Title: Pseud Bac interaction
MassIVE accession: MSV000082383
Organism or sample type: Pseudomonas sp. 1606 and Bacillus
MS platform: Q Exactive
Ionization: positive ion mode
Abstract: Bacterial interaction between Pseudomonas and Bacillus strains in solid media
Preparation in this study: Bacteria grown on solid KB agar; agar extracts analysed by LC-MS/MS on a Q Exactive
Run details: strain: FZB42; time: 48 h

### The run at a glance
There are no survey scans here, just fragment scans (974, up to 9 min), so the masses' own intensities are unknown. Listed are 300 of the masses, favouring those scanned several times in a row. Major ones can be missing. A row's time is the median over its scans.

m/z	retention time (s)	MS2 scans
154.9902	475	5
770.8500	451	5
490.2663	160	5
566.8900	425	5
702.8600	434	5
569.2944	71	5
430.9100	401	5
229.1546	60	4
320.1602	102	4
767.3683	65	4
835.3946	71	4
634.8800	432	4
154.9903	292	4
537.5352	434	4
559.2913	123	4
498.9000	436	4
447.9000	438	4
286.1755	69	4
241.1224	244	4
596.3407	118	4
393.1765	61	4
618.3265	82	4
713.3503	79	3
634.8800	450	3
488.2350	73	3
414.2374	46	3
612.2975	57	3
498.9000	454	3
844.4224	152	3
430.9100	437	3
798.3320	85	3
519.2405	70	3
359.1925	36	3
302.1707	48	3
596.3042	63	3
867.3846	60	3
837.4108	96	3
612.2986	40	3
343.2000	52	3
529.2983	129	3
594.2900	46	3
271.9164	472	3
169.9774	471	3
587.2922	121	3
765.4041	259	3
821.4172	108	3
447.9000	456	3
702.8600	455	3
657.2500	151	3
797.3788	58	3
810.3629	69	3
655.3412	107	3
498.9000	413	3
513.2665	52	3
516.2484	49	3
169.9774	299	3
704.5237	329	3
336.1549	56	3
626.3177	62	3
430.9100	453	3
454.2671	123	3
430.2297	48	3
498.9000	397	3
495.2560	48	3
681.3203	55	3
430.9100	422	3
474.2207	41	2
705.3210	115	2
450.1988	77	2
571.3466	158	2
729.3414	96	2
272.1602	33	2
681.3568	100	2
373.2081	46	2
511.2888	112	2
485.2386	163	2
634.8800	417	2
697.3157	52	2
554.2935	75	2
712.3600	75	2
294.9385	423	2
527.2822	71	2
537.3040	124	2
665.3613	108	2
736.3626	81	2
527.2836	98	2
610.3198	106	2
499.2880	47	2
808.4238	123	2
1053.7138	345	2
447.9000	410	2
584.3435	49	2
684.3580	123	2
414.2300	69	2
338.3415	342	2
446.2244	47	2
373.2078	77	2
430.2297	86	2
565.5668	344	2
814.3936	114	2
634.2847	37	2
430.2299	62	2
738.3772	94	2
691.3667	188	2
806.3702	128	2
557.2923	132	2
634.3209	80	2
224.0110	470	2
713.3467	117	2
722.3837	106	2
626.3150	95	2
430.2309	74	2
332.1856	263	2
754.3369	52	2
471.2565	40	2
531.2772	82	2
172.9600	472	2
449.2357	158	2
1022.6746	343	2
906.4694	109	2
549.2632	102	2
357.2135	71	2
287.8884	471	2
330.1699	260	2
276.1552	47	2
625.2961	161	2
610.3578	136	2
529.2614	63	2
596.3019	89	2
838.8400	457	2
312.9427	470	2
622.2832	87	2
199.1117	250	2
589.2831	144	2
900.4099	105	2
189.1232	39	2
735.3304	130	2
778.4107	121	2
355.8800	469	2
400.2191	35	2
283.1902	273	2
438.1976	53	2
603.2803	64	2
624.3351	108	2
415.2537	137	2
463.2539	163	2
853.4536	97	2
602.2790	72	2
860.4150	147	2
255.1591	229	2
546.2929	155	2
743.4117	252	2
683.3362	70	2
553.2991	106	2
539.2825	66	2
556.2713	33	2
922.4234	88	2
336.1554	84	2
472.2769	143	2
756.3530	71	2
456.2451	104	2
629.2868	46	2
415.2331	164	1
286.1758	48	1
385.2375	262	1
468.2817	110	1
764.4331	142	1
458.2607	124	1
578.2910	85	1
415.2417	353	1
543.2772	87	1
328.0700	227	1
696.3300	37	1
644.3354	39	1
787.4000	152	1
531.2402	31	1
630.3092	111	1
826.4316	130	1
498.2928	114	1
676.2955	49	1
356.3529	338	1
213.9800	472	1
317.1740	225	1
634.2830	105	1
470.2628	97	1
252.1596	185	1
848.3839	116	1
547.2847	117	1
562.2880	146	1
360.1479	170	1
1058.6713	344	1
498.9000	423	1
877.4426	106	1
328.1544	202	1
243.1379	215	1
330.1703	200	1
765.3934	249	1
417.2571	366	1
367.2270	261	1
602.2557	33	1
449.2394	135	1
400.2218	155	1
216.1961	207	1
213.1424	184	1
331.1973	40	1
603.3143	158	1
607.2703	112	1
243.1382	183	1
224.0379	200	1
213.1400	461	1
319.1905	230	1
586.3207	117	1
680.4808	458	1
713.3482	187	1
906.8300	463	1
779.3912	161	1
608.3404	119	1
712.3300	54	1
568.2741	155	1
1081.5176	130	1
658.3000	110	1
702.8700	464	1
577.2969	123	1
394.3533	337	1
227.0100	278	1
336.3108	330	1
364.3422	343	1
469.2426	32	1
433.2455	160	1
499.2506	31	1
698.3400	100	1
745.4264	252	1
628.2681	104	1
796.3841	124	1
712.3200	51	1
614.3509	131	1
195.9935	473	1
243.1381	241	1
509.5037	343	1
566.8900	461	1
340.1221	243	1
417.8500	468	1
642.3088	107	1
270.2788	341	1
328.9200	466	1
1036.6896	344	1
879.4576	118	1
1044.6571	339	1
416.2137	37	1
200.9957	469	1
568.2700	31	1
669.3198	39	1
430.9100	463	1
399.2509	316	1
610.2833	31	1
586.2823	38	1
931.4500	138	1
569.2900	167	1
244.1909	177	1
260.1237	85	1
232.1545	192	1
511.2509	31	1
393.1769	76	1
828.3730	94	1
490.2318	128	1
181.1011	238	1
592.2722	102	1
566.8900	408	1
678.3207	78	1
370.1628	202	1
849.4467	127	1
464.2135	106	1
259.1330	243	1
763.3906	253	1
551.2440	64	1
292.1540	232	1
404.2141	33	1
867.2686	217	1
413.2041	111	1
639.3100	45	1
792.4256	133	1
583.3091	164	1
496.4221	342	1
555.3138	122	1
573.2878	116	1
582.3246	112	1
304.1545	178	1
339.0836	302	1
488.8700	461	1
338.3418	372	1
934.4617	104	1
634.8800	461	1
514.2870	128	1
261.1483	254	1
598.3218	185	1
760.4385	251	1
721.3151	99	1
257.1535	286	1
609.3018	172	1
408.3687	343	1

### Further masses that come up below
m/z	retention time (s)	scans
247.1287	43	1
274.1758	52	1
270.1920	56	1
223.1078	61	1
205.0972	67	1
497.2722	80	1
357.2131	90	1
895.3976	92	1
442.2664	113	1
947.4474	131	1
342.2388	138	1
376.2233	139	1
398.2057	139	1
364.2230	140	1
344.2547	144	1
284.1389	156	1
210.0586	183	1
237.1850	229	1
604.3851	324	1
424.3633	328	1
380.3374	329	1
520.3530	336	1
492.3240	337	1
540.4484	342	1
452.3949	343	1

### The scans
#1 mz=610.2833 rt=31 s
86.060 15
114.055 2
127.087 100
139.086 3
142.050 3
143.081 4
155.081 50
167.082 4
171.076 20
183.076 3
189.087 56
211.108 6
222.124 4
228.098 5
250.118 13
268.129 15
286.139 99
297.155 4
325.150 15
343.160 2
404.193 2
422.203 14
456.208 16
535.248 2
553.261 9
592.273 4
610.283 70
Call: [M+H]+ of C26H39N7O10; a weak lead is NCC(=O)N1CCCC1C(=O)N1CC(O)CC1C(=O)NCC(=O)N1CCCC1C(=O)N1CC(O)CC1C(=O)NCC(=O)O or something close to it. Estimated probability 0.62.

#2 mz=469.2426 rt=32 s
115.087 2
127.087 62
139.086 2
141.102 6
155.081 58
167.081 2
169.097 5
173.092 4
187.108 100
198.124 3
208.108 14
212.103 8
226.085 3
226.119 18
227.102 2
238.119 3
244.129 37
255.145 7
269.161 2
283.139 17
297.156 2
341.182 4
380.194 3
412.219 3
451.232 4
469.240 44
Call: [M+H]+ of C20H32N6O7; a weak lead is CC(NC(=O)C1CCCN1C(=O)CNC(=O)C(C)NC(=O)C1CCCN1C(=O)CN)C(=O)O or something close to it. Estimated probability 0.67.

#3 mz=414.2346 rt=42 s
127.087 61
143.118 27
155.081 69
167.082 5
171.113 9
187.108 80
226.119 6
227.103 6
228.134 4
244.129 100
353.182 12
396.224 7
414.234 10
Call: Likely CC(N)C(=O)NC(C(=O)NCC(=O)N1CCCC1C(=O)NC(C)C(=O)O)C(C)C or a close isomer (C18H31N5O6, [M+H]+). Estimated probability 0.73.

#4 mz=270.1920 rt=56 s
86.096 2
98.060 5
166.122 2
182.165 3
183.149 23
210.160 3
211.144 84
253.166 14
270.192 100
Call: [M+H]+ of C12H23N5O2; a weak lead is cyclo(L-Leu-Arg), CC(C)CC1NC(=O)C(CCCNC(=N)N)NC1=O or something close to it. Estimated probability 0.51. Likely class: Carboxylic acids and derivatives.
Chance of each structure for C12H23N5O2 [M+H]+: cyclo(L-Leu-Arg), CC(C)CC1NC(=O)C(CCCNC(=N)N)NC1=O, p=42%; CCC(C)C1NC(=O)C(CCCNC(=N)N)NC1=O (in silico), p=8%; not listed, p=50%

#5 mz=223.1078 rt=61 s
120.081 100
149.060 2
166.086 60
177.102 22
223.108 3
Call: C11H14N2O3, seen as [M+H]+. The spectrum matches Glycyl-L-phenylalanine, NCC(=O)NC(Cc1ccccc1)C(=O)O (MSI level 2).

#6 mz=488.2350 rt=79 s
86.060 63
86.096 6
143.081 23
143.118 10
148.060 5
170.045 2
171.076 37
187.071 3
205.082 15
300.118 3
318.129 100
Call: [M+H]+ of C20H33N5O9; a weak lead is CC(C)CC(NC(=O)CN)C(=O)N1CC(O)CC1C(=O)NCC(=O)NC(CCC(=O)O)C(=O)O or something close to it. Estimated probability 0.52.
Chance of each structure for C20H33N5O9 [M+H]+: CC(C)CC(NC(=O)CN)C(=O)N1CC(O)CC1C(=O)NCC(=O)NC(CCC(=O)O)C(=O)O, p=41%; CCC(C)C(NC(=O)CN)C(=O)N1CC(O)CC1C(=O)NCC(=O)NC(CCC(=O)O)C(=O)O (in silico), p=4%; not listed, p=55%

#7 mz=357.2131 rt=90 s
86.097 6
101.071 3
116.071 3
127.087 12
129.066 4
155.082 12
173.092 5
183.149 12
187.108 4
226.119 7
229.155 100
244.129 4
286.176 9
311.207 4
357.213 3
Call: [M+H]+ of C16H28N4O5; a weak lead is CCC(C)C(NC(=O)C1CCCN1C(=O)CNC(=O)C(C)N)C(=O)O or something close to it. Estimated probability 0.52.
Chance of each structure for C16H28N4O5 [M+H]+: CCC(C)C(NC(=O)C1CCCN1C(=O)CNC(=O)C(C)N)C(=O)O, p=34%; CC(C)CC(NC(=O)C1CCCN1C(=O)CNC(=O)C(C)N)C(=O)O (in silico), p=4%; not listed, p=62%

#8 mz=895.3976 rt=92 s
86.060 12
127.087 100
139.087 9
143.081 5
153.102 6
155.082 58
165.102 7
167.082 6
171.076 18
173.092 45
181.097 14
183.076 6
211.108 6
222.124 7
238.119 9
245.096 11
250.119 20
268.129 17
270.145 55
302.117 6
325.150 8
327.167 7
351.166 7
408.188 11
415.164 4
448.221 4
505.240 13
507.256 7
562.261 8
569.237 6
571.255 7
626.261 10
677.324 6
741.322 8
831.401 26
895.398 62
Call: [M+H]+ of C38H58N10O13S; a weak lead is CSCCC(NC(=O)C1CCCN1C(=O)CNC(=O)C1CC(O)CN1C(=O)C1CCCN1C(=O)CNC(=O)C1CC(O)CN1C(=O)C1CCCN1C(=O)CN)C(=O)NCC(=O)O or something close to it. Estimated probability 0.52.

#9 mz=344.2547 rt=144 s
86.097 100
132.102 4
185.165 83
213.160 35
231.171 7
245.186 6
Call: [M+H]+ of C17H33N3O4; a weak lead is Val-Leu-Ile, CCC(C)C(NC(=O)C(CC(C)C)NC(=O)C(N)C(C)C)C(=O)O or something close to it. Estimated probability 0.51.

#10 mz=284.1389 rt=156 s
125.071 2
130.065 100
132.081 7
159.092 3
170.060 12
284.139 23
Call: C16H17N3O2, seen as [M+H]+. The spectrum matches cyclo(L-Trp-L-Pro), C12CCCN1C(=O)C(Cc1c[nH]c3ccccc13)NC2=O (MSI level 2).

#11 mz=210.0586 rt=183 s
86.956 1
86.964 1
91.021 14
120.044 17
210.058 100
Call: [M+H]+ of C10H11NO2S; best candidate, uncertain: Aerugine, OCC1CSC(c2ccccc2O)=N1. Estimated probability 0.61. Likely class: Phenols.
Chance of each structure for C10H11NO2S [M+H]+: Aerugine, OCC1CSC(c2ccccc2O)=N1, p=61%; not listed, p=39%

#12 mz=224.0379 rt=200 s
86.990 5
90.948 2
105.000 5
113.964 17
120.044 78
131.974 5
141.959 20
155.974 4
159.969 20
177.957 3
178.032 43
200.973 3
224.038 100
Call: Best structure, with high confidence: Dihydroaeruginoic acid, O=C(O)C1CSC(c2ccccc2O)=N1 (C10H9NO3S, [M+H]+). Estimated probability 0.93.
Chance of each structure for C10H9NO3S [M+H]+: Dihydroaeruginoic acid, O=C(O)C1CSC(c2ccccc2O)=N1, p=93%; not listed, p=7%

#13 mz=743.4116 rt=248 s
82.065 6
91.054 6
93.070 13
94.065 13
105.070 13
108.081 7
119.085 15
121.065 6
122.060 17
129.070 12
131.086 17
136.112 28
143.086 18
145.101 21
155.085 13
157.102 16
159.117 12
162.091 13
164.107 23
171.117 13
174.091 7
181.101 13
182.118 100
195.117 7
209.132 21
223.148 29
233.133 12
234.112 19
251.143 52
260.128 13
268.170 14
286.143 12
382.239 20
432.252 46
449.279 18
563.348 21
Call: [M+H]+ of C40H58N2O11; a weak lead is CC(C=CC=CC=CCNC(=O)C(CC(C)C)OC1OC(CO)C(O)C(O)C1O)=CC=CC=C(C)C(O)CC(=O)NC(C)=CC=CC=CC(C)C(=O)O or something close to it. Estimated probability 0.52.
Chance of each structure for C40H58N2O11 [M+H]+: CC(C=CC=CC=CCNC(=O)C(CC(C)C)OC1OC(CO)C(O)C(O)C1O)=CC=CC=C(C)C(O)CC(=O)NC(C)=CC=CC=CC(C)C(=O)O, p=35%; CC(C=CC=CC=CCNC(=O)C(O)CC(C)C)=CC=CC=C(C)C(O)CC(=O)NC(C)=CC=CC=CC(C)C(=O)OC1OC(CO)C(O)C(O)C1O, p=8%; not listed, p=57%

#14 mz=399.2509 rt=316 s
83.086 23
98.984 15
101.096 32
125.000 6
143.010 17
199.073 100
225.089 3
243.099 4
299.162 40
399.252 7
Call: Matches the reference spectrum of Tri(butoxyethyl)phosphate. Formula C18H39O7P, ion [M+H]+, structure C(C)CCOCCOP(=O)(OCCOCCCC)OCCOCCCC.

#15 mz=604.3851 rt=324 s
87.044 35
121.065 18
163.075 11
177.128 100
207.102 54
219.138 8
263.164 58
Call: Likely Cc1cc(CCC(=O)OCCOCCOCCOC(=O)CCc2cc(C)c(O)c(C(C)(C)C)c2)cc(C(C)(C)C)c1O (C34H50O8, [M+NH4]+). Estimated probability 0.85. Likely class: Benzene and substituted derivatives.
Chance of each structure for C34H50O8 [M+NH4]+: Cc1cc(CCC(=O)OCCOCCOCCOC(=O)CCc2cc(C)c(O)c(C(C)(C)C)c2)cc(C(C)(C)C)c1O, p=85%; not listed, p=15%

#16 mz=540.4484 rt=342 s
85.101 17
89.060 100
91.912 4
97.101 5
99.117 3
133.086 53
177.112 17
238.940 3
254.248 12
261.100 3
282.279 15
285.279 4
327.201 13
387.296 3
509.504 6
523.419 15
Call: [M+NH4]+ of C28H58O8; a weak lead is CCCCCCCCCCCCCCOCCOCCOCCOCCOCCOCCOCCO or something close to it. Estimated probability 0.55.

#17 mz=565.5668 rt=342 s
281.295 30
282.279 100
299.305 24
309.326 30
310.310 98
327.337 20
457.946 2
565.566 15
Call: Likely N-[2-(hexadecanoylamino)ethyl]octadecanamide, CCCCCCCCCCCCCCCCCC(=O)NCCNC(=O)CCCCCCCCCCCCCCC or a close isomer (C36H72N2O2, [M+H]+). Estimated probability 0.73.

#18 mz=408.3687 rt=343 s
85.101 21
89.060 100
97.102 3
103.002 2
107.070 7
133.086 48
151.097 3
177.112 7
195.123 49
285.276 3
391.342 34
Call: [M+NH4]+ of C22H46O5; a weak lead is 2-[2-[2-(2-tetradecoxyethoxy)ethoxy]ethoxy]ethanol, CCCCCCCCCCCCCCOCCOCCOCCOCCO or something close to it. Estimated probability 0.68.

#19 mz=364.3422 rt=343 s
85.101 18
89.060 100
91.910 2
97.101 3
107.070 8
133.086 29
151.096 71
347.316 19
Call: [M+NH4]+ of C20H42O4; a weak lead is 2-[2-(2-tetradecoxyethoxy)ethoxy]ethanol, CCCCCCCCCCCCCCOCCOCCOCCO or something close to it. Estimated probability 0.61.

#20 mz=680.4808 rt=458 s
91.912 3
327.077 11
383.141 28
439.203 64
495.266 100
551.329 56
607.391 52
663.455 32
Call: Likely Tris(2,4-di-tert-butylphenyl)phosphate, CC(C)(C)c1ccc(OP(=O)(Oc2ccc(C(C)(C)C)cc2C(C)(C)C)Oc2ccc(C(C)(C)C)cc2C(C)(C)C)c(C(C)(C)C)c1 (C42H63O4P, [M+NH4]+). Estimated probability 0.71.
Chance of each structure for C42H63O4P [M+NH4]+: Tris(2,4-di-tert-butylphenyl)phosphate, CC(C)(C)c1ccc(OP(=O)(Oc2ccc(C(C)(C)C)cc2C(C)(C)C)Oc2ccc(C(C)(C)C)cc2C(C)(C)C)c(C(C)(C)C)c1, p=71%; not listed, p=29%

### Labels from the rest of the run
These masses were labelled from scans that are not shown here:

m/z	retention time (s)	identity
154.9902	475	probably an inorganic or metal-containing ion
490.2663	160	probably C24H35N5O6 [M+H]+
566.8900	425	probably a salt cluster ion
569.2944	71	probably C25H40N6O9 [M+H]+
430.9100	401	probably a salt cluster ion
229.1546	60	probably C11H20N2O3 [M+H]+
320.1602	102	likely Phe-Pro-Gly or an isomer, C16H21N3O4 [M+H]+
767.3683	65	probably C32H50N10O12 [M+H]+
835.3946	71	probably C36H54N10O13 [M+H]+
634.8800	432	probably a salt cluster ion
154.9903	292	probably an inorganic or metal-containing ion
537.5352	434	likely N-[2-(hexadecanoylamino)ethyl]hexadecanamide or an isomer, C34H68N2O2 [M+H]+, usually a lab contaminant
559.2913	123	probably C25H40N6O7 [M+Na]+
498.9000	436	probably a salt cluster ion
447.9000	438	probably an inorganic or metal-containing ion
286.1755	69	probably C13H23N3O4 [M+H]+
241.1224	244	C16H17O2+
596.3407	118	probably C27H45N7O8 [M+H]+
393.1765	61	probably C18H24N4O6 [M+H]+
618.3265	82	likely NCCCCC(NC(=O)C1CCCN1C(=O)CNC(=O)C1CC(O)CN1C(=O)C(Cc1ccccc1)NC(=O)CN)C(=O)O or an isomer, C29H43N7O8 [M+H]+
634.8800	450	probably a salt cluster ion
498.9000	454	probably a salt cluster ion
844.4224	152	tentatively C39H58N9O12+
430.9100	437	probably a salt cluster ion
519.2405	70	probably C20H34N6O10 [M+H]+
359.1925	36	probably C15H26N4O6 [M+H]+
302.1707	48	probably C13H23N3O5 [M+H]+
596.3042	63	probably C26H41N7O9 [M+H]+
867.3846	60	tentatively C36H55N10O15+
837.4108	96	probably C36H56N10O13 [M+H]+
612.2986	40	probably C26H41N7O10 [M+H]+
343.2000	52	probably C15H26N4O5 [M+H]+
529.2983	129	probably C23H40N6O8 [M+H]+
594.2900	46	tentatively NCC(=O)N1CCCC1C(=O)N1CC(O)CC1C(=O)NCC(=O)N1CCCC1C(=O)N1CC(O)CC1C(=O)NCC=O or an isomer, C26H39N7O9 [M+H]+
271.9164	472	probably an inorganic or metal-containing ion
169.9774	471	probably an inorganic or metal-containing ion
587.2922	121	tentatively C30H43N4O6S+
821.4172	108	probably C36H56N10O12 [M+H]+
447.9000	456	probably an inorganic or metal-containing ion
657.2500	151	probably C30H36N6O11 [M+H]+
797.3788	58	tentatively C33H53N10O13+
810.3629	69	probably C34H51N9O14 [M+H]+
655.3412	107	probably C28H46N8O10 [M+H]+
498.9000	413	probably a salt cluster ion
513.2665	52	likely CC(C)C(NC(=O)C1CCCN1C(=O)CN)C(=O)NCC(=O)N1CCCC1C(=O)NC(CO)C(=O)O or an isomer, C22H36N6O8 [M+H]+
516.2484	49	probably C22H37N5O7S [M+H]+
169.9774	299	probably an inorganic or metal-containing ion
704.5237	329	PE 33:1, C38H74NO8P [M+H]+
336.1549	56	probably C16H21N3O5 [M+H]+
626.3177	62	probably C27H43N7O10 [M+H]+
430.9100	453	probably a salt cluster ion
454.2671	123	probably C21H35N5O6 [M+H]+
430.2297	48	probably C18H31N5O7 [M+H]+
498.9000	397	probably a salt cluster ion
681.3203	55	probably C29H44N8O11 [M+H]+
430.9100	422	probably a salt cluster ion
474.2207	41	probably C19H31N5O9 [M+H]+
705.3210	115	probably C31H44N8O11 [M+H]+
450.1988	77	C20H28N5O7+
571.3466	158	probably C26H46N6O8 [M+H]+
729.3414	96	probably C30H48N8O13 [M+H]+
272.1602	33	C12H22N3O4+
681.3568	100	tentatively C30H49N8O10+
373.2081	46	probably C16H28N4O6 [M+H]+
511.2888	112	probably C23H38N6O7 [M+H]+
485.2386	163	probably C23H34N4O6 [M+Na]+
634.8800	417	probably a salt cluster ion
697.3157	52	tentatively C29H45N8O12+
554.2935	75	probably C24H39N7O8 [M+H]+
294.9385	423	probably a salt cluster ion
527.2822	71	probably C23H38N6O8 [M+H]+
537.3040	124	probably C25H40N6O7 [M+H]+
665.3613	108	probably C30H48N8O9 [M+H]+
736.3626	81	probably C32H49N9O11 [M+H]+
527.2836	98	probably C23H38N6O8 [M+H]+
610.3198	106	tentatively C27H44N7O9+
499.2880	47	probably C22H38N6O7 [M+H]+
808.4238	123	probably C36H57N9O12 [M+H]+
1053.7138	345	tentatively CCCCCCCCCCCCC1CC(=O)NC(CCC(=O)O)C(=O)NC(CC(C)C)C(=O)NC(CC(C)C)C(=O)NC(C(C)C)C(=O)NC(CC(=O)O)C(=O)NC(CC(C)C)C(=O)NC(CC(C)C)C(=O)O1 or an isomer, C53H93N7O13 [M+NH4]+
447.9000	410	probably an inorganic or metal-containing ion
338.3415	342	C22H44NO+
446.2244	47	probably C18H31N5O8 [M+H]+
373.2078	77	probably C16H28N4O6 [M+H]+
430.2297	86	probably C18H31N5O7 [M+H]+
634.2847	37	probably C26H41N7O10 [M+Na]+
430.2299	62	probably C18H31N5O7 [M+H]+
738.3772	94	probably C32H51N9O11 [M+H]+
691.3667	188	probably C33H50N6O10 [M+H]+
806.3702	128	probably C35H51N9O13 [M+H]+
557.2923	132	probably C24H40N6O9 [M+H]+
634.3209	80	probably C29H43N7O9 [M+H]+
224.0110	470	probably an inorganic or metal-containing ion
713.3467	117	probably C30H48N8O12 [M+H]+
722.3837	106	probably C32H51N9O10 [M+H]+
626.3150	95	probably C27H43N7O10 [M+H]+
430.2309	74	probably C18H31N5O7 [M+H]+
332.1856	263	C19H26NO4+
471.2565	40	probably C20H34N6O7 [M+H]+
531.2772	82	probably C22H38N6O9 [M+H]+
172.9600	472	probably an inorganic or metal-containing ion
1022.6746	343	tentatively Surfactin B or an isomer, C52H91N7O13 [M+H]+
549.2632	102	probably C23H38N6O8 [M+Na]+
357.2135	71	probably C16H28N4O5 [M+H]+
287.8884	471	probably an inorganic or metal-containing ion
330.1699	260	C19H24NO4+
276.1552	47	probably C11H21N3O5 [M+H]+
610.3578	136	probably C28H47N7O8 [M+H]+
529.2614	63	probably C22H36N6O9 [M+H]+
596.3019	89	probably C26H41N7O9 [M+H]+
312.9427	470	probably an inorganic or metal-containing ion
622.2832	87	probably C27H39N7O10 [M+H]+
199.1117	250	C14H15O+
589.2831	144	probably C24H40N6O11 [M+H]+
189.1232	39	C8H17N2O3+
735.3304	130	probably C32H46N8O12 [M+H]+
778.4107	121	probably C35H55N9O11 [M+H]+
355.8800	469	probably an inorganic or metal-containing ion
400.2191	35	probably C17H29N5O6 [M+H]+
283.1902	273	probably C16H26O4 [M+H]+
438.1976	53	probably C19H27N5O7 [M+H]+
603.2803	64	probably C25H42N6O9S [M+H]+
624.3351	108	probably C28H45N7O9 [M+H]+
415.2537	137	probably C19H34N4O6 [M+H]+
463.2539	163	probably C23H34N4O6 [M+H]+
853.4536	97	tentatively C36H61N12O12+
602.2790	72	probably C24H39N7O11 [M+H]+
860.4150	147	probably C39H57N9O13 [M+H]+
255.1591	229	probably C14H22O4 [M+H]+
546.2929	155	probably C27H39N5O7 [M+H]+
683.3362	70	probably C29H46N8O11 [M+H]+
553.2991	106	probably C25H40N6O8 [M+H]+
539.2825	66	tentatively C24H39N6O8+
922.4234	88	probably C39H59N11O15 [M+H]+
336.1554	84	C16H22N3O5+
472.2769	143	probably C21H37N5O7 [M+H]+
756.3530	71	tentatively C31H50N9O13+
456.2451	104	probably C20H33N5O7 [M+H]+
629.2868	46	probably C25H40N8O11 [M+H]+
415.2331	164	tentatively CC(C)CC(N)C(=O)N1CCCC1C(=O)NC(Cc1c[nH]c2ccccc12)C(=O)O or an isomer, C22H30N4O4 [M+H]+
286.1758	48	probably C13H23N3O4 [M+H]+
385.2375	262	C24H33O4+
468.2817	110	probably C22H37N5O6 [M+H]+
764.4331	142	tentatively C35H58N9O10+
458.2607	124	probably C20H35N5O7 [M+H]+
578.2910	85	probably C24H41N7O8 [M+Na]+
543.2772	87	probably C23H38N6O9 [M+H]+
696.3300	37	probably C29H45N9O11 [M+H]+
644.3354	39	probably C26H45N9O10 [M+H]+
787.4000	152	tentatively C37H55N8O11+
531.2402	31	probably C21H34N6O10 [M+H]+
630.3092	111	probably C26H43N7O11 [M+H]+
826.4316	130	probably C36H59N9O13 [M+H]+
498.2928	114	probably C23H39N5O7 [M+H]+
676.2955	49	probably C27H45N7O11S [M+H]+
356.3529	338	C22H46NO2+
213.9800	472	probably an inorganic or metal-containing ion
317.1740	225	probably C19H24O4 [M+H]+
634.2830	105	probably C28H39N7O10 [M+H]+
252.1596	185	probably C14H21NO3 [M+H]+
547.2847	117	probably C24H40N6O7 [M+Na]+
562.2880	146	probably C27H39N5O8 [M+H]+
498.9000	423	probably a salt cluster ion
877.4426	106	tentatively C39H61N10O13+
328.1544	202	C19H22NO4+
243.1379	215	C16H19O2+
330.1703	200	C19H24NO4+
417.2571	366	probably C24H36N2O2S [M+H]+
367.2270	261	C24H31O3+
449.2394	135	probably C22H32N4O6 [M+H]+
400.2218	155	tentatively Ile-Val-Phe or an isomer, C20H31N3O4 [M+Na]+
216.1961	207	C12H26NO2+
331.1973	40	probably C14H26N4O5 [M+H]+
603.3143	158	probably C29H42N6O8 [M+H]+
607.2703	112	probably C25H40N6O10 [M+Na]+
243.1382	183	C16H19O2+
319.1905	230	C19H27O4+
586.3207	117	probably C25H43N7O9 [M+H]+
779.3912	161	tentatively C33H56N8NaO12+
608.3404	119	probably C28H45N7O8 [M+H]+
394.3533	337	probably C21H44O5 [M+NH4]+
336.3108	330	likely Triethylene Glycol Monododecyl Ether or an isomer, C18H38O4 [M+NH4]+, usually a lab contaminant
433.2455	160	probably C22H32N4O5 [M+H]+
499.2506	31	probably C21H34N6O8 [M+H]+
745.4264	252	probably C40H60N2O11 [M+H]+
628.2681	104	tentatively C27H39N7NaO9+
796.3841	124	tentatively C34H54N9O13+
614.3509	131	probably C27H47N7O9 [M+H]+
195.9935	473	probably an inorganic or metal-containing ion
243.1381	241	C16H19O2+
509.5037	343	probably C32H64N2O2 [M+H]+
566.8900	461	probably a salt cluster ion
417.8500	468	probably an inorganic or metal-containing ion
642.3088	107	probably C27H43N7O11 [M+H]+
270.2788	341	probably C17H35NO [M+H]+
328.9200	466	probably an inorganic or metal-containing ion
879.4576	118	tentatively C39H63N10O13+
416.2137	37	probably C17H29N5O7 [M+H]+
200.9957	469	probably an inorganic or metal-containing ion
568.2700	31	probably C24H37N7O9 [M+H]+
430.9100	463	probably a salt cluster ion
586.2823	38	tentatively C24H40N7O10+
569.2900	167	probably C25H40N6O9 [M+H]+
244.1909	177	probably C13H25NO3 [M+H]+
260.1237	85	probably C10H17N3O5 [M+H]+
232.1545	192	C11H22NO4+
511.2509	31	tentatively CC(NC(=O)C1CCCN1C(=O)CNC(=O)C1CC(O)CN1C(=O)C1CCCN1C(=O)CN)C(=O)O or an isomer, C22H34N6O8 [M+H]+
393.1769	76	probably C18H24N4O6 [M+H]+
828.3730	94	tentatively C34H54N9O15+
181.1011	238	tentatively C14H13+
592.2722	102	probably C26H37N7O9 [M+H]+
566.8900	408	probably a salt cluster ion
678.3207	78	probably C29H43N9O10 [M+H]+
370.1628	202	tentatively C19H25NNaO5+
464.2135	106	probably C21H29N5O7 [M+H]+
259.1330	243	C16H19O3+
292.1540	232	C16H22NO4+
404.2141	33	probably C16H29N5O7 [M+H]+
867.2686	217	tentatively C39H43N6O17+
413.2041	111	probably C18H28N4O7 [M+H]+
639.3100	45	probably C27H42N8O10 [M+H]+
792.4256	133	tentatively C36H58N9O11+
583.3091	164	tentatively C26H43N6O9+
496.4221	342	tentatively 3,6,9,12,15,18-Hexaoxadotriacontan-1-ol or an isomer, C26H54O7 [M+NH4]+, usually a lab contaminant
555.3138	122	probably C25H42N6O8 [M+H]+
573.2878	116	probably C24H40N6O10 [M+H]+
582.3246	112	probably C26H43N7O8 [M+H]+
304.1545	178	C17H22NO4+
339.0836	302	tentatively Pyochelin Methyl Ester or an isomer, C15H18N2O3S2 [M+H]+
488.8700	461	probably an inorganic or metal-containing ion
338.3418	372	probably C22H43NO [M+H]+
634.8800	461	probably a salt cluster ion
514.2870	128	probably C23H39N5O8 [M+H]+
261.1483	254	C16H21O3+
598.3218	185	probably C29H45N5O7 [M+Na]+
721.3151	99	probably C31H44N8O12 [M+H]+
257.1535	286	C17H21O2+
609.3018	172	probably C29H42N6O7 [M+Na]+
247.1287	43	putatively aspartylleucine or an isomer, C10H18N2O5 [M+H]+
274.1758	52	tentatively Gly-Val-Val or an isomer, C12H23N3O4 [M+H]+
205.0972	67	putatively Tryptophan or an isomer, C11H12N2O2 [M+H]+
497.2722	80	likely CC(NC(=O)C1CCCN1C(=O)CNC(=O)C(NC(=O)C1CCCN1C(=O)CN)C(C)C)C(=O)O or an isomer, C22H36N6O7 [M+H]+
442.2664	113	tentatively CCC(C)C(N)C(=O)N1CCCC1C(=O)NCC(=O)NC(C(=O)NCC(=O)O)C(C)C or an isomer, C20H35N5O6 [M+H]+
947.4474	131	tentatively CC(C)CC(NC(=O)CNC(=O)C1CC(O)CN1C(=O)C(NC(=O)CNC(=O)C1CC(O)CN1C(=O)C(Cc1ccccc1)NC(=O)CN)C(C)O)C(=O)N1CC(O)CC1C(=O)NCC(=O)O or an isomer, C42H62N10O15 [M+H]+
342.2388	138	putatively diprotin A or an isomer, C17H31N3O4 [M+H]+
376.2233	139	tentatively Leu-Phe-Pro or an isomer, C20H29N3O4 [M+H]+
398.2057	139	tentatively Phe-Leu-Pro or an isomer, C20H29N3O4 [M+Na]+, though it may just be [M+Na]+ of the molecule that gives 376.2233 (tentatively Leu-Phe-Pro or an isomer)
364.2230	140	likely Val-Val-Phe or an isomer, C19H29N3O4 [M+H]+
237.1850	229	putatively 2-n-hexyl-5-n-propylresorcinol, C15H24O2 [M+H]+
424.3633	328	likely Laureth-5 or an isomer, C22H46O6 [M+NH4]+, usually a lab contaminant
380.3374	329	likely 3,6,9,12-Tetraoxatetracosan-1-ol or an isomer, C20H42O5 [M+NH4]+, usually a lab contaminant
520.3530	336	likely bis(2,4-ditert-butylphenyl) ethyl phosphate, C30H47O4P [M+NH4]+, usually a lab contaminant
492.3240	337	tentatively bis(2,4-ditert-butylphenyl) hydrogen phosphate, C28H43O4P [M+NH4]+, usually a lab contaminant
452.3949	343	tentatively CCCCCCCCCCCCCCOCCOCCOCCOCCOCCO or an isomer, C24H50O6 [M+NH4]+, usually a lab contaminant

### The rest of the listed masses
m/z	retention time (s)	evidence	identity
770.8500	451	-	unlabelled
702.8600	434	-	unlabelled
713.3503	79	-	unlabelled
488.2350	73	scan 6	tentatively CC(C)CC(NC(=O)CN)C(=O)N1CC(O)CC1C(=O)NCC(=O)NC(CCC(=O)O)C(=O)O or an isomer, C20H33N5O9 [M+H]+
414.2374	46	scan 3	likely CC(N)C(=O)NC(C(=O)NCC(=O)N1CCCC1C(=O)NC(C)C(=O)O)C(C)C or an isomer, C18H31N5O6 [M+H]+
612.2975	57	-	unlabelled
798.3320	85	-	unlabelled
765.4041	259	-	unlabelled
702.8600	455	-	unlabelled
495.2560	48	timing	probably [M+H-H2O]+ of the molecule that gives 513.2665 (C22H36N6O8)
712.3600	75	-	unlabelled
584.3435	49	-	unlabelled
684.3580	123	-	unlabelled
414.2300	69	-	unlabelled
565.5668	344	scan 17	likely N-[2-(hexadecanoylamino)ethyl]octadecanamide or an isomer, C36H72N2O2 [M+H]+, usually a lab contaminant
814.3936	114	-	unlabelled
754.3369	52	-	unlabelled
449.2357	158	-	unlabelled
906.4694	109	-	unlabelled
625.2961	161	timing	probably [M+Na]+ of the molecule that gives 603.3143 (C29H42N6O8)
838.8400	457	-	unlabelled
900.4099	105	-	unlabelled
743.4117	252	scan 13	tentatively CC(C=CC=CC=CCNC(=O)C(CC(C)C)OC1OC(CO)C(O)C(O)C1O)=CC=CC=C(C)C(O)CC(=O)NC(C)=CC=CC=CC(C)C(=O)O or an isomer, C40H58N2O11 [M+H]+
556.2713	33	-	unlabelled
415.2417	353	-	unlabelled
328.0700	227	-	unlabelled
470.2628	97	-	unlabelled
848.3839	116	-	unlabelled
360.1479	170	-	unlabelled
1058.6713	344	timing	probably [M+Na]+ of the molecule that gives 1053.7138 (C53H93N7O13)
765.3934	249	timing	probably [M+Na]+ of the molecule that gives 743.4117 (C40H58N2O11)
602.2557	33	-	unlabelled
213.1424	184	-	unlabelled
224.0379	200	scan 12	Dihydroaeruginoic acid, C10H9NO3S [M+H]+
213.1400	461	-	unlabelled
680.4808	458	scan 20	likely Tris(2,4-di-tert-butylphenyl)phosphate, C42H63O4P [M+NH4]+, usually a lab contaminant
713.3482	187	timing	probably [M+Na]+ of the molecule that gives 691.3667 (C33H50N6O10)
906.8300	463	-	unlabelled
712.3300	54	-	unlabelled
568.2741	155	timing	probably [M+Na]+ of the molecule that gives 546.2929 (C27H39N5O7)
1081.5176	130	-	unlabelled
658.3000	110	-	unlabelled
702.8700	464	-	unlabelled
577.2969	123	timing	probably [M+Na]+ of the molecule that gives 555.3138 (C25H42N6O8)
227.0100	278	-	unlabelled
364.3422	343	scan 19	tentatively 2-[2-(2-tetradecoxyethoxy)ethoxy]ethanol or an isomer, C20H42O4 [M+NH4]+, usually a lab contaminant
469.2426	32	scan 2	tentatively CC(NC(=O)C1CCCN1C(=O)CNC(=O)C(C)NC(=O)C1CCCN1C(=O)CN)C(=O)O or an isomer, C20H32N6O7 [M+H]+
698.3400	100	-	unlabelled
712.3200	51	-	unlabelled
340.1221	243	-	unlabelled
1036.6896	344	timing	probably [M+H]+ of the molecule that gives 1053.7138 (C53H93N7O13)
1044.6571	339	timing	probably [M+Na]+ of the molecule that gives 1022.6746 (tentatively Surfactin B or an isomer)
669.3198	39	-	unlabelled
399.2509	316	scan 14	putatively Tri(butoxyethyl)phosphate, C18H39O7P [M+H]+, usually a lab contaminant
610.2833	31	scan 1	tentatively NCC(=O)N1CCCC1C(=O)N1CC(O)CC1C(=O)NCC(=O)N1CCCC1C(=O)N1CC(O)CC1C(=O)NCC(=O)O or an isomer, C26H39N7O10 [M+H]+
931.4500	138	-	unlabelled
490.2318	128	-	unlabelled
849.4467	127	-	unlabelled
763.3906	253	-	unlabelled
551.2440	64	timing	probably [M+Na]+ of the molecule that gives 529.2614 (C22H36N6O9)
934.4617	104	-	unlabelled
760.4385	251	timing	probably [M+NH4]+ of the molecule that gives 743.4117 (C40H58N2O11)
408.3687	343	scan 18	tentatively 2-[2-[2-(2-tetradecoxyethoxy)ethoxy]ethoxy]ethanol or an isomer, C22H46O5 [M+NH4]+, usually a lab contaminant
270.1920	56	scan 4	tentatively cyclo(L-Leu-Arg) or an isomer, C12H23N5O2 [M+H]+
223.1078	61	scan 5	putatively Glycyl-L-phenylalanine, C11H14N2O3 [M+H]+
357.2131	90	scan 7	tentatively CCC(C)C(NC(=O)C1CCCN1C(=O)CNC(=O)C(C)N)C(=O)O or an isomer, C16H28N4O5 [M+H]+
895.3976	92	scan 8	tentatively CSCCC(NC(=O)C1CCCN1C(=O)CNC(=O)C1CC(O)CN1C(=O)C1CCCN1C(=O)CNC(=O)C1CC(O)CN1C(=O)C1CCCN1C(=O)CN)C(=O)NCC(=O)O or an isomer, C38H58N10O13S [M+H]+
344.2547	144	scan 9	tentatively Val-Leu-Ile or an isomer, C17H33N3O4 [M+H]+
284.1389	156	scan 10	putatively cyclo(L-Trp-L-Pro), C16H17N3O2 [M+H]+
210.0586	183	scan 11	tentatively Aerugine, C10H11NO2S [M+H]+
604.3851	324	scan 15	likely Cc1cc(CCC(=O)OCCOCCOCCOC(=O)CCc2cc(C)c(O)c(C(C)(C)C)c2)cc(C(C)(C)C)c1O, C34H50O8 [M+NH4]+, usually a lab contaminant
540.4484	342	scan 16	tentatively CCCCCCCCCCCCCCOCCOCCOCCOCCOCCOCCOCCO or an isomer, C28H58O8 [M+NH4]+, usually a lab contaminant

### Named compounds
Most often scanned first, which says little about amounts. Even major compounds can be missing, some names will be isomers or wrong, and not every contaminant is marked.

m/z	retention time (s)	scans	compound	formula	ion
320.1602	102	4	likely Phe-Pro-Gly or an isomer	C16H21N3O4	[M+H]+
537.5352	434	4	likely N-[2-(hexadecanoylamino)ethyl]hexadecanamide or an isomer, usually a lab contaminant	C34H68N2O2	[M+H]+
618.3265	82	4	likely NCCCCC(NC(=O)C1CCCN1C(=O)CNC(=O)C1CC(O)CN1C(=O)C(Cc1ccccc1)NC(=O)CN)C(=O)O or an isomer	C29H43N7O8	[M+H]+
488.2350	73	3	tentatively CC(C)CC(NC(=O)CN)C(=O)N1CC(O)CC1C(=O)NCC(=O)NC(CCC(=O)O)C(=O)O or an isomer	C20H33N5O9	[M+H]+
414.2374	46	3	likely CC(N)C(=O)NC(C(=O)NCC(=O)N1CCCC1C(=O)NC(C)C(=O)O)C(C)C or an isomer	C18H31N5O6	[M+H]+
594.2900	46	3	tentatively NCC(=O)N1CCCC1C(=O)N1CC(O)CC1C(=O)NCC(=O)N1CCCC1C(=O)N1CC(O)CC1C(=O)NCC=O or an isomer	C26H39N7O9	[M+H]+
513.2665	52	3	likely CC(C)C(NC(=O)C1CCCN1C(=O)CN)C(=O)NCC(=O)N1CCCC1C(=O)NC(CO)C(=O)O or an isomer	C22H36N6O8	[M+H]+
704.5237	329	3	PE 33:1	C38H74NO8P	[M+H]+
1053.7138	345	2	tentatively CCCCCCCCCCCCC1CC(=O)NC(CCC(=O)O)C(=O)NC(CC(C)C)C(=O)NC(CC(C)C)C(=O)NC(C(C)C)C(=O)NC(CC(=O)O)C(=O)NC(CC(C)C)C(=O)NC(CC(C)C)C(=O)O1 or an isomer	C53H93N7O13	[M+NH4]+
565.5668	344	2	likely N-[2-(hexadecanoylamino)ethyl]octadecanamide or an isomer, usually a lab contaminant	C36H72N2O2	[M+H]+
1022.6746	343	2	tentatively Surfactin B or an isomer	C52H91N7O13	[M+H]+
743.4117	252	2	tentatively CC(C=CC=CC=CCNC(=O)C(CC(C)C)OC1OC(CO)C(O)C(O)C1O)=CC=CC=C(C)C(O)CC(=O)NC(C)=CC=CC=CC(C)C(=O)O or an isomer	C40H58N2O11	[M+H]+
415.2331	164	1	tentatively CC(C)CC(N)C(=O)N1CCCC1C(=O)NC(Cc1c[nH]c2ccccc12)C(=O)O or an isomer	C22H30N4O4	[M+H]+
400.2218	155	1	tentatively Ile-Val-Phe or an isomer	C20H31N3O4	[M+Na]+
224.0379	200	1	Dihydroaeruginoic acid	C10H9NO3S	[M+H]+
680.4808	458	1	likely Tris(2,4-di-tert-butylphenyl)phosphate, usually a lab contaminant	C42H63O4P	[M+NH4]+
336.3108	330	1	likely Triethylene Glycol Monododecyl Ether or an isomer, usually a lab contaminant	C18H38O4	[M+NH4]+
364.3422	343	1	tentatively 2-[2-(2-tetradecoxyethoxy)ethoxy]ethanol or an isomer, usually a lab contaminant	C20H42O4	[M+NH4]+
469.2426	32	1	tentatively CC(NC(=O)C1CCCN1C(=O)CNC(=O)C(C)NC(=O)C1CCCN1C(=O)CN)C(=O)O or an isomer	C20H32N6O7	[M+H]+
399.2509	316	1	putatively Tri(butoxyethyl)phosphate, usually a lab contaminant	C18H39O7P	[M+H]+
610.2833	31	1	tentatively NCC(=O)N1CCCC1C(=O)N1CC(O)CC1C(=O)NCC(=O)N1CCCC1C(=O)N1CC(O)CC1C(=O)NCC(=O)O or an isomer	C26H39N7O10	[M+H]+
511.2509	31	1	tentatively CC(NC(=O)C1CCCN1C(=O)CNC(=O)C1CC(O)CN1C(=O)C1CCCN1C(=O)CN)C(=O)O or an isomer	C22H34N6O8	[M+H]+
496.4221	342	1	tentatively 3,6,9,12,15,18-Hexaoxadotriacontan-1-ol or an isomer, usually a lab contaminant	C26H54O7	[M+NH4]+
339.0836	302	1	tentatively Pyochelin Methyl Ester or an isomer	C15H18N2O3S2	[M+H]+
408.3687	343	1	tentatively 2-[2-[2-(2-tetradecoxyethoxy)ethoxy]ethoxy]ethanol or an isomer, usually a lab contaminant	C22H46O5	[M+NH4]+
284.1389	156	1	putatively cyclo(L-Trp-L-Pro)	C16H17N3O2	[M+H]+
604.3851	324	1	likely Cc1cc(CCC(=O)OCCOCCOCCOC(=O)CCc2cc(C)c(O)c(C(C)(C)C)c2)cc(C(C)(C)C)c1O, usually a lab contaminant	C34H50O8	[M+NH4]+
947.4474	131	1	tentatively CC(C)CC(NC(=O)CNC(=O)C1CC(O)CN1C(=O)C(NC(=O)CNC(=O)C1CC(O)CN1C(=O)C(Cc1ccccc1)NC(=O)CN)C(C)O)C(=O)N1CC(O)CC1C(=O)NCC(=O)O or an isomer	C42H62N10O15	[M+H]+
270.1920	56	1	tentatively cyclo(L-Leu-Arg) or an isomer	C12H23N5O2	[M+H]+
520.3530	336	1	likely bis(2,4-ditert-butylphenyl) ethyl phosphate, usually a lab contaminant	C30H47O4P	[M+NH4]+
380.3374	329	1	likely 3,6,9,12-Tetraoxatetracosan-1-ol or an isomer, usually a lab contaminant	C20H42O5	[M+NH4]+
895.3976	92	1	tentatively CSCCC(NC(=O)C1CCCN1C(=O)CNC(=O)C1CC(O)CN1C(=O)C1CCCN1C(=O)CNC(=O)C1CC(O)CN1C(=O)C1CCCN1C(=O)CN)C(=O)NCC(=O)O or an isomer	C38H58N10O13S	[M+H]+
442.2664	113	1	tentatively CCC(C)C(N)C(=O)N1CCCC1C(=O)NCC(=O)NC(C(=O)NCC(=O)O)C(C)C or an isomer	C20H35N5O6	[M+H]+
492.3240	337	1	tentatively bis(2,4-ditert-butylphenyl) hydrogen phosphate, usually a lab contaminant	C28H43O4P	[M+NH4]+
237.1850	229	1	putatively 2-n-hexyl-5-n-propylresorcinol	C15H24O2	[M+H]+
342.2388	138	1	putatively diprotin A or an isomer	C17H31N3O4	[M+H]+
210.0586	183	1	tentatively Aerugine	C10H11NO2S	[M+H]+
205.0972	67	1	putatively Tryptophan or an isomer	C11H12N2O2	[M+H]+
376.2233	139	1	tentatively Leu-Phe-Pro or an isomer	C20H29N3O4	[M+H]+
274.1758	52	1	tentatively Gly-Val-Val or an isomer	C12H23N3O4	[M+H]+
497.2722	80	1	likely CC(NC(=O)C1CCCN1C(=O)CNC(=O)C(NC(=O)C1CCCN1C(=O)CN)C(C)C)C(=O)O or an isomer	C22H36N6O7	[M+H]+
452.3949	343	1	tentatively CCCCCCCCCCCCCCOCCOCCOCCOCCOCCO or an isomer, usually a lab contaminant	C24H50O6	[M+NH4]+
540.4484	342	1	tentatively CCCCCCCCCCCCCCOCCOCCOCCOCCOCCOCCOCCO or an isomer, usually a lab contaminant	C28H58O8	[M+NH4]+
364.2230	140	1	likely Val-Val-Phe or an isomer	C19H29N3O4	[M+H]+
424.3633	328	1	likely Laureth-5 or an isomer, usually a lab contaminant	C22H46O6	[M+NH4]+
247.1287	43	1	putatively aspartylleucine or an isomer	C10H18N2O5	[M+H]+
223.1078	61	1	putatively Glycyl-L-phenylalanine	C11H14N2O3	[M+H]+
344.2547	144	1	tentatively Val-Leu-Ile or an isomer	C17H33N3O4	[M+H]+
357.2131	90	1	tentatively CCC(C)C(NC(=O)C1CCCN1C(=O)CNC(=O)C(C)N)C(=O)O or an isomer	C16H28N4O5	[M+H]+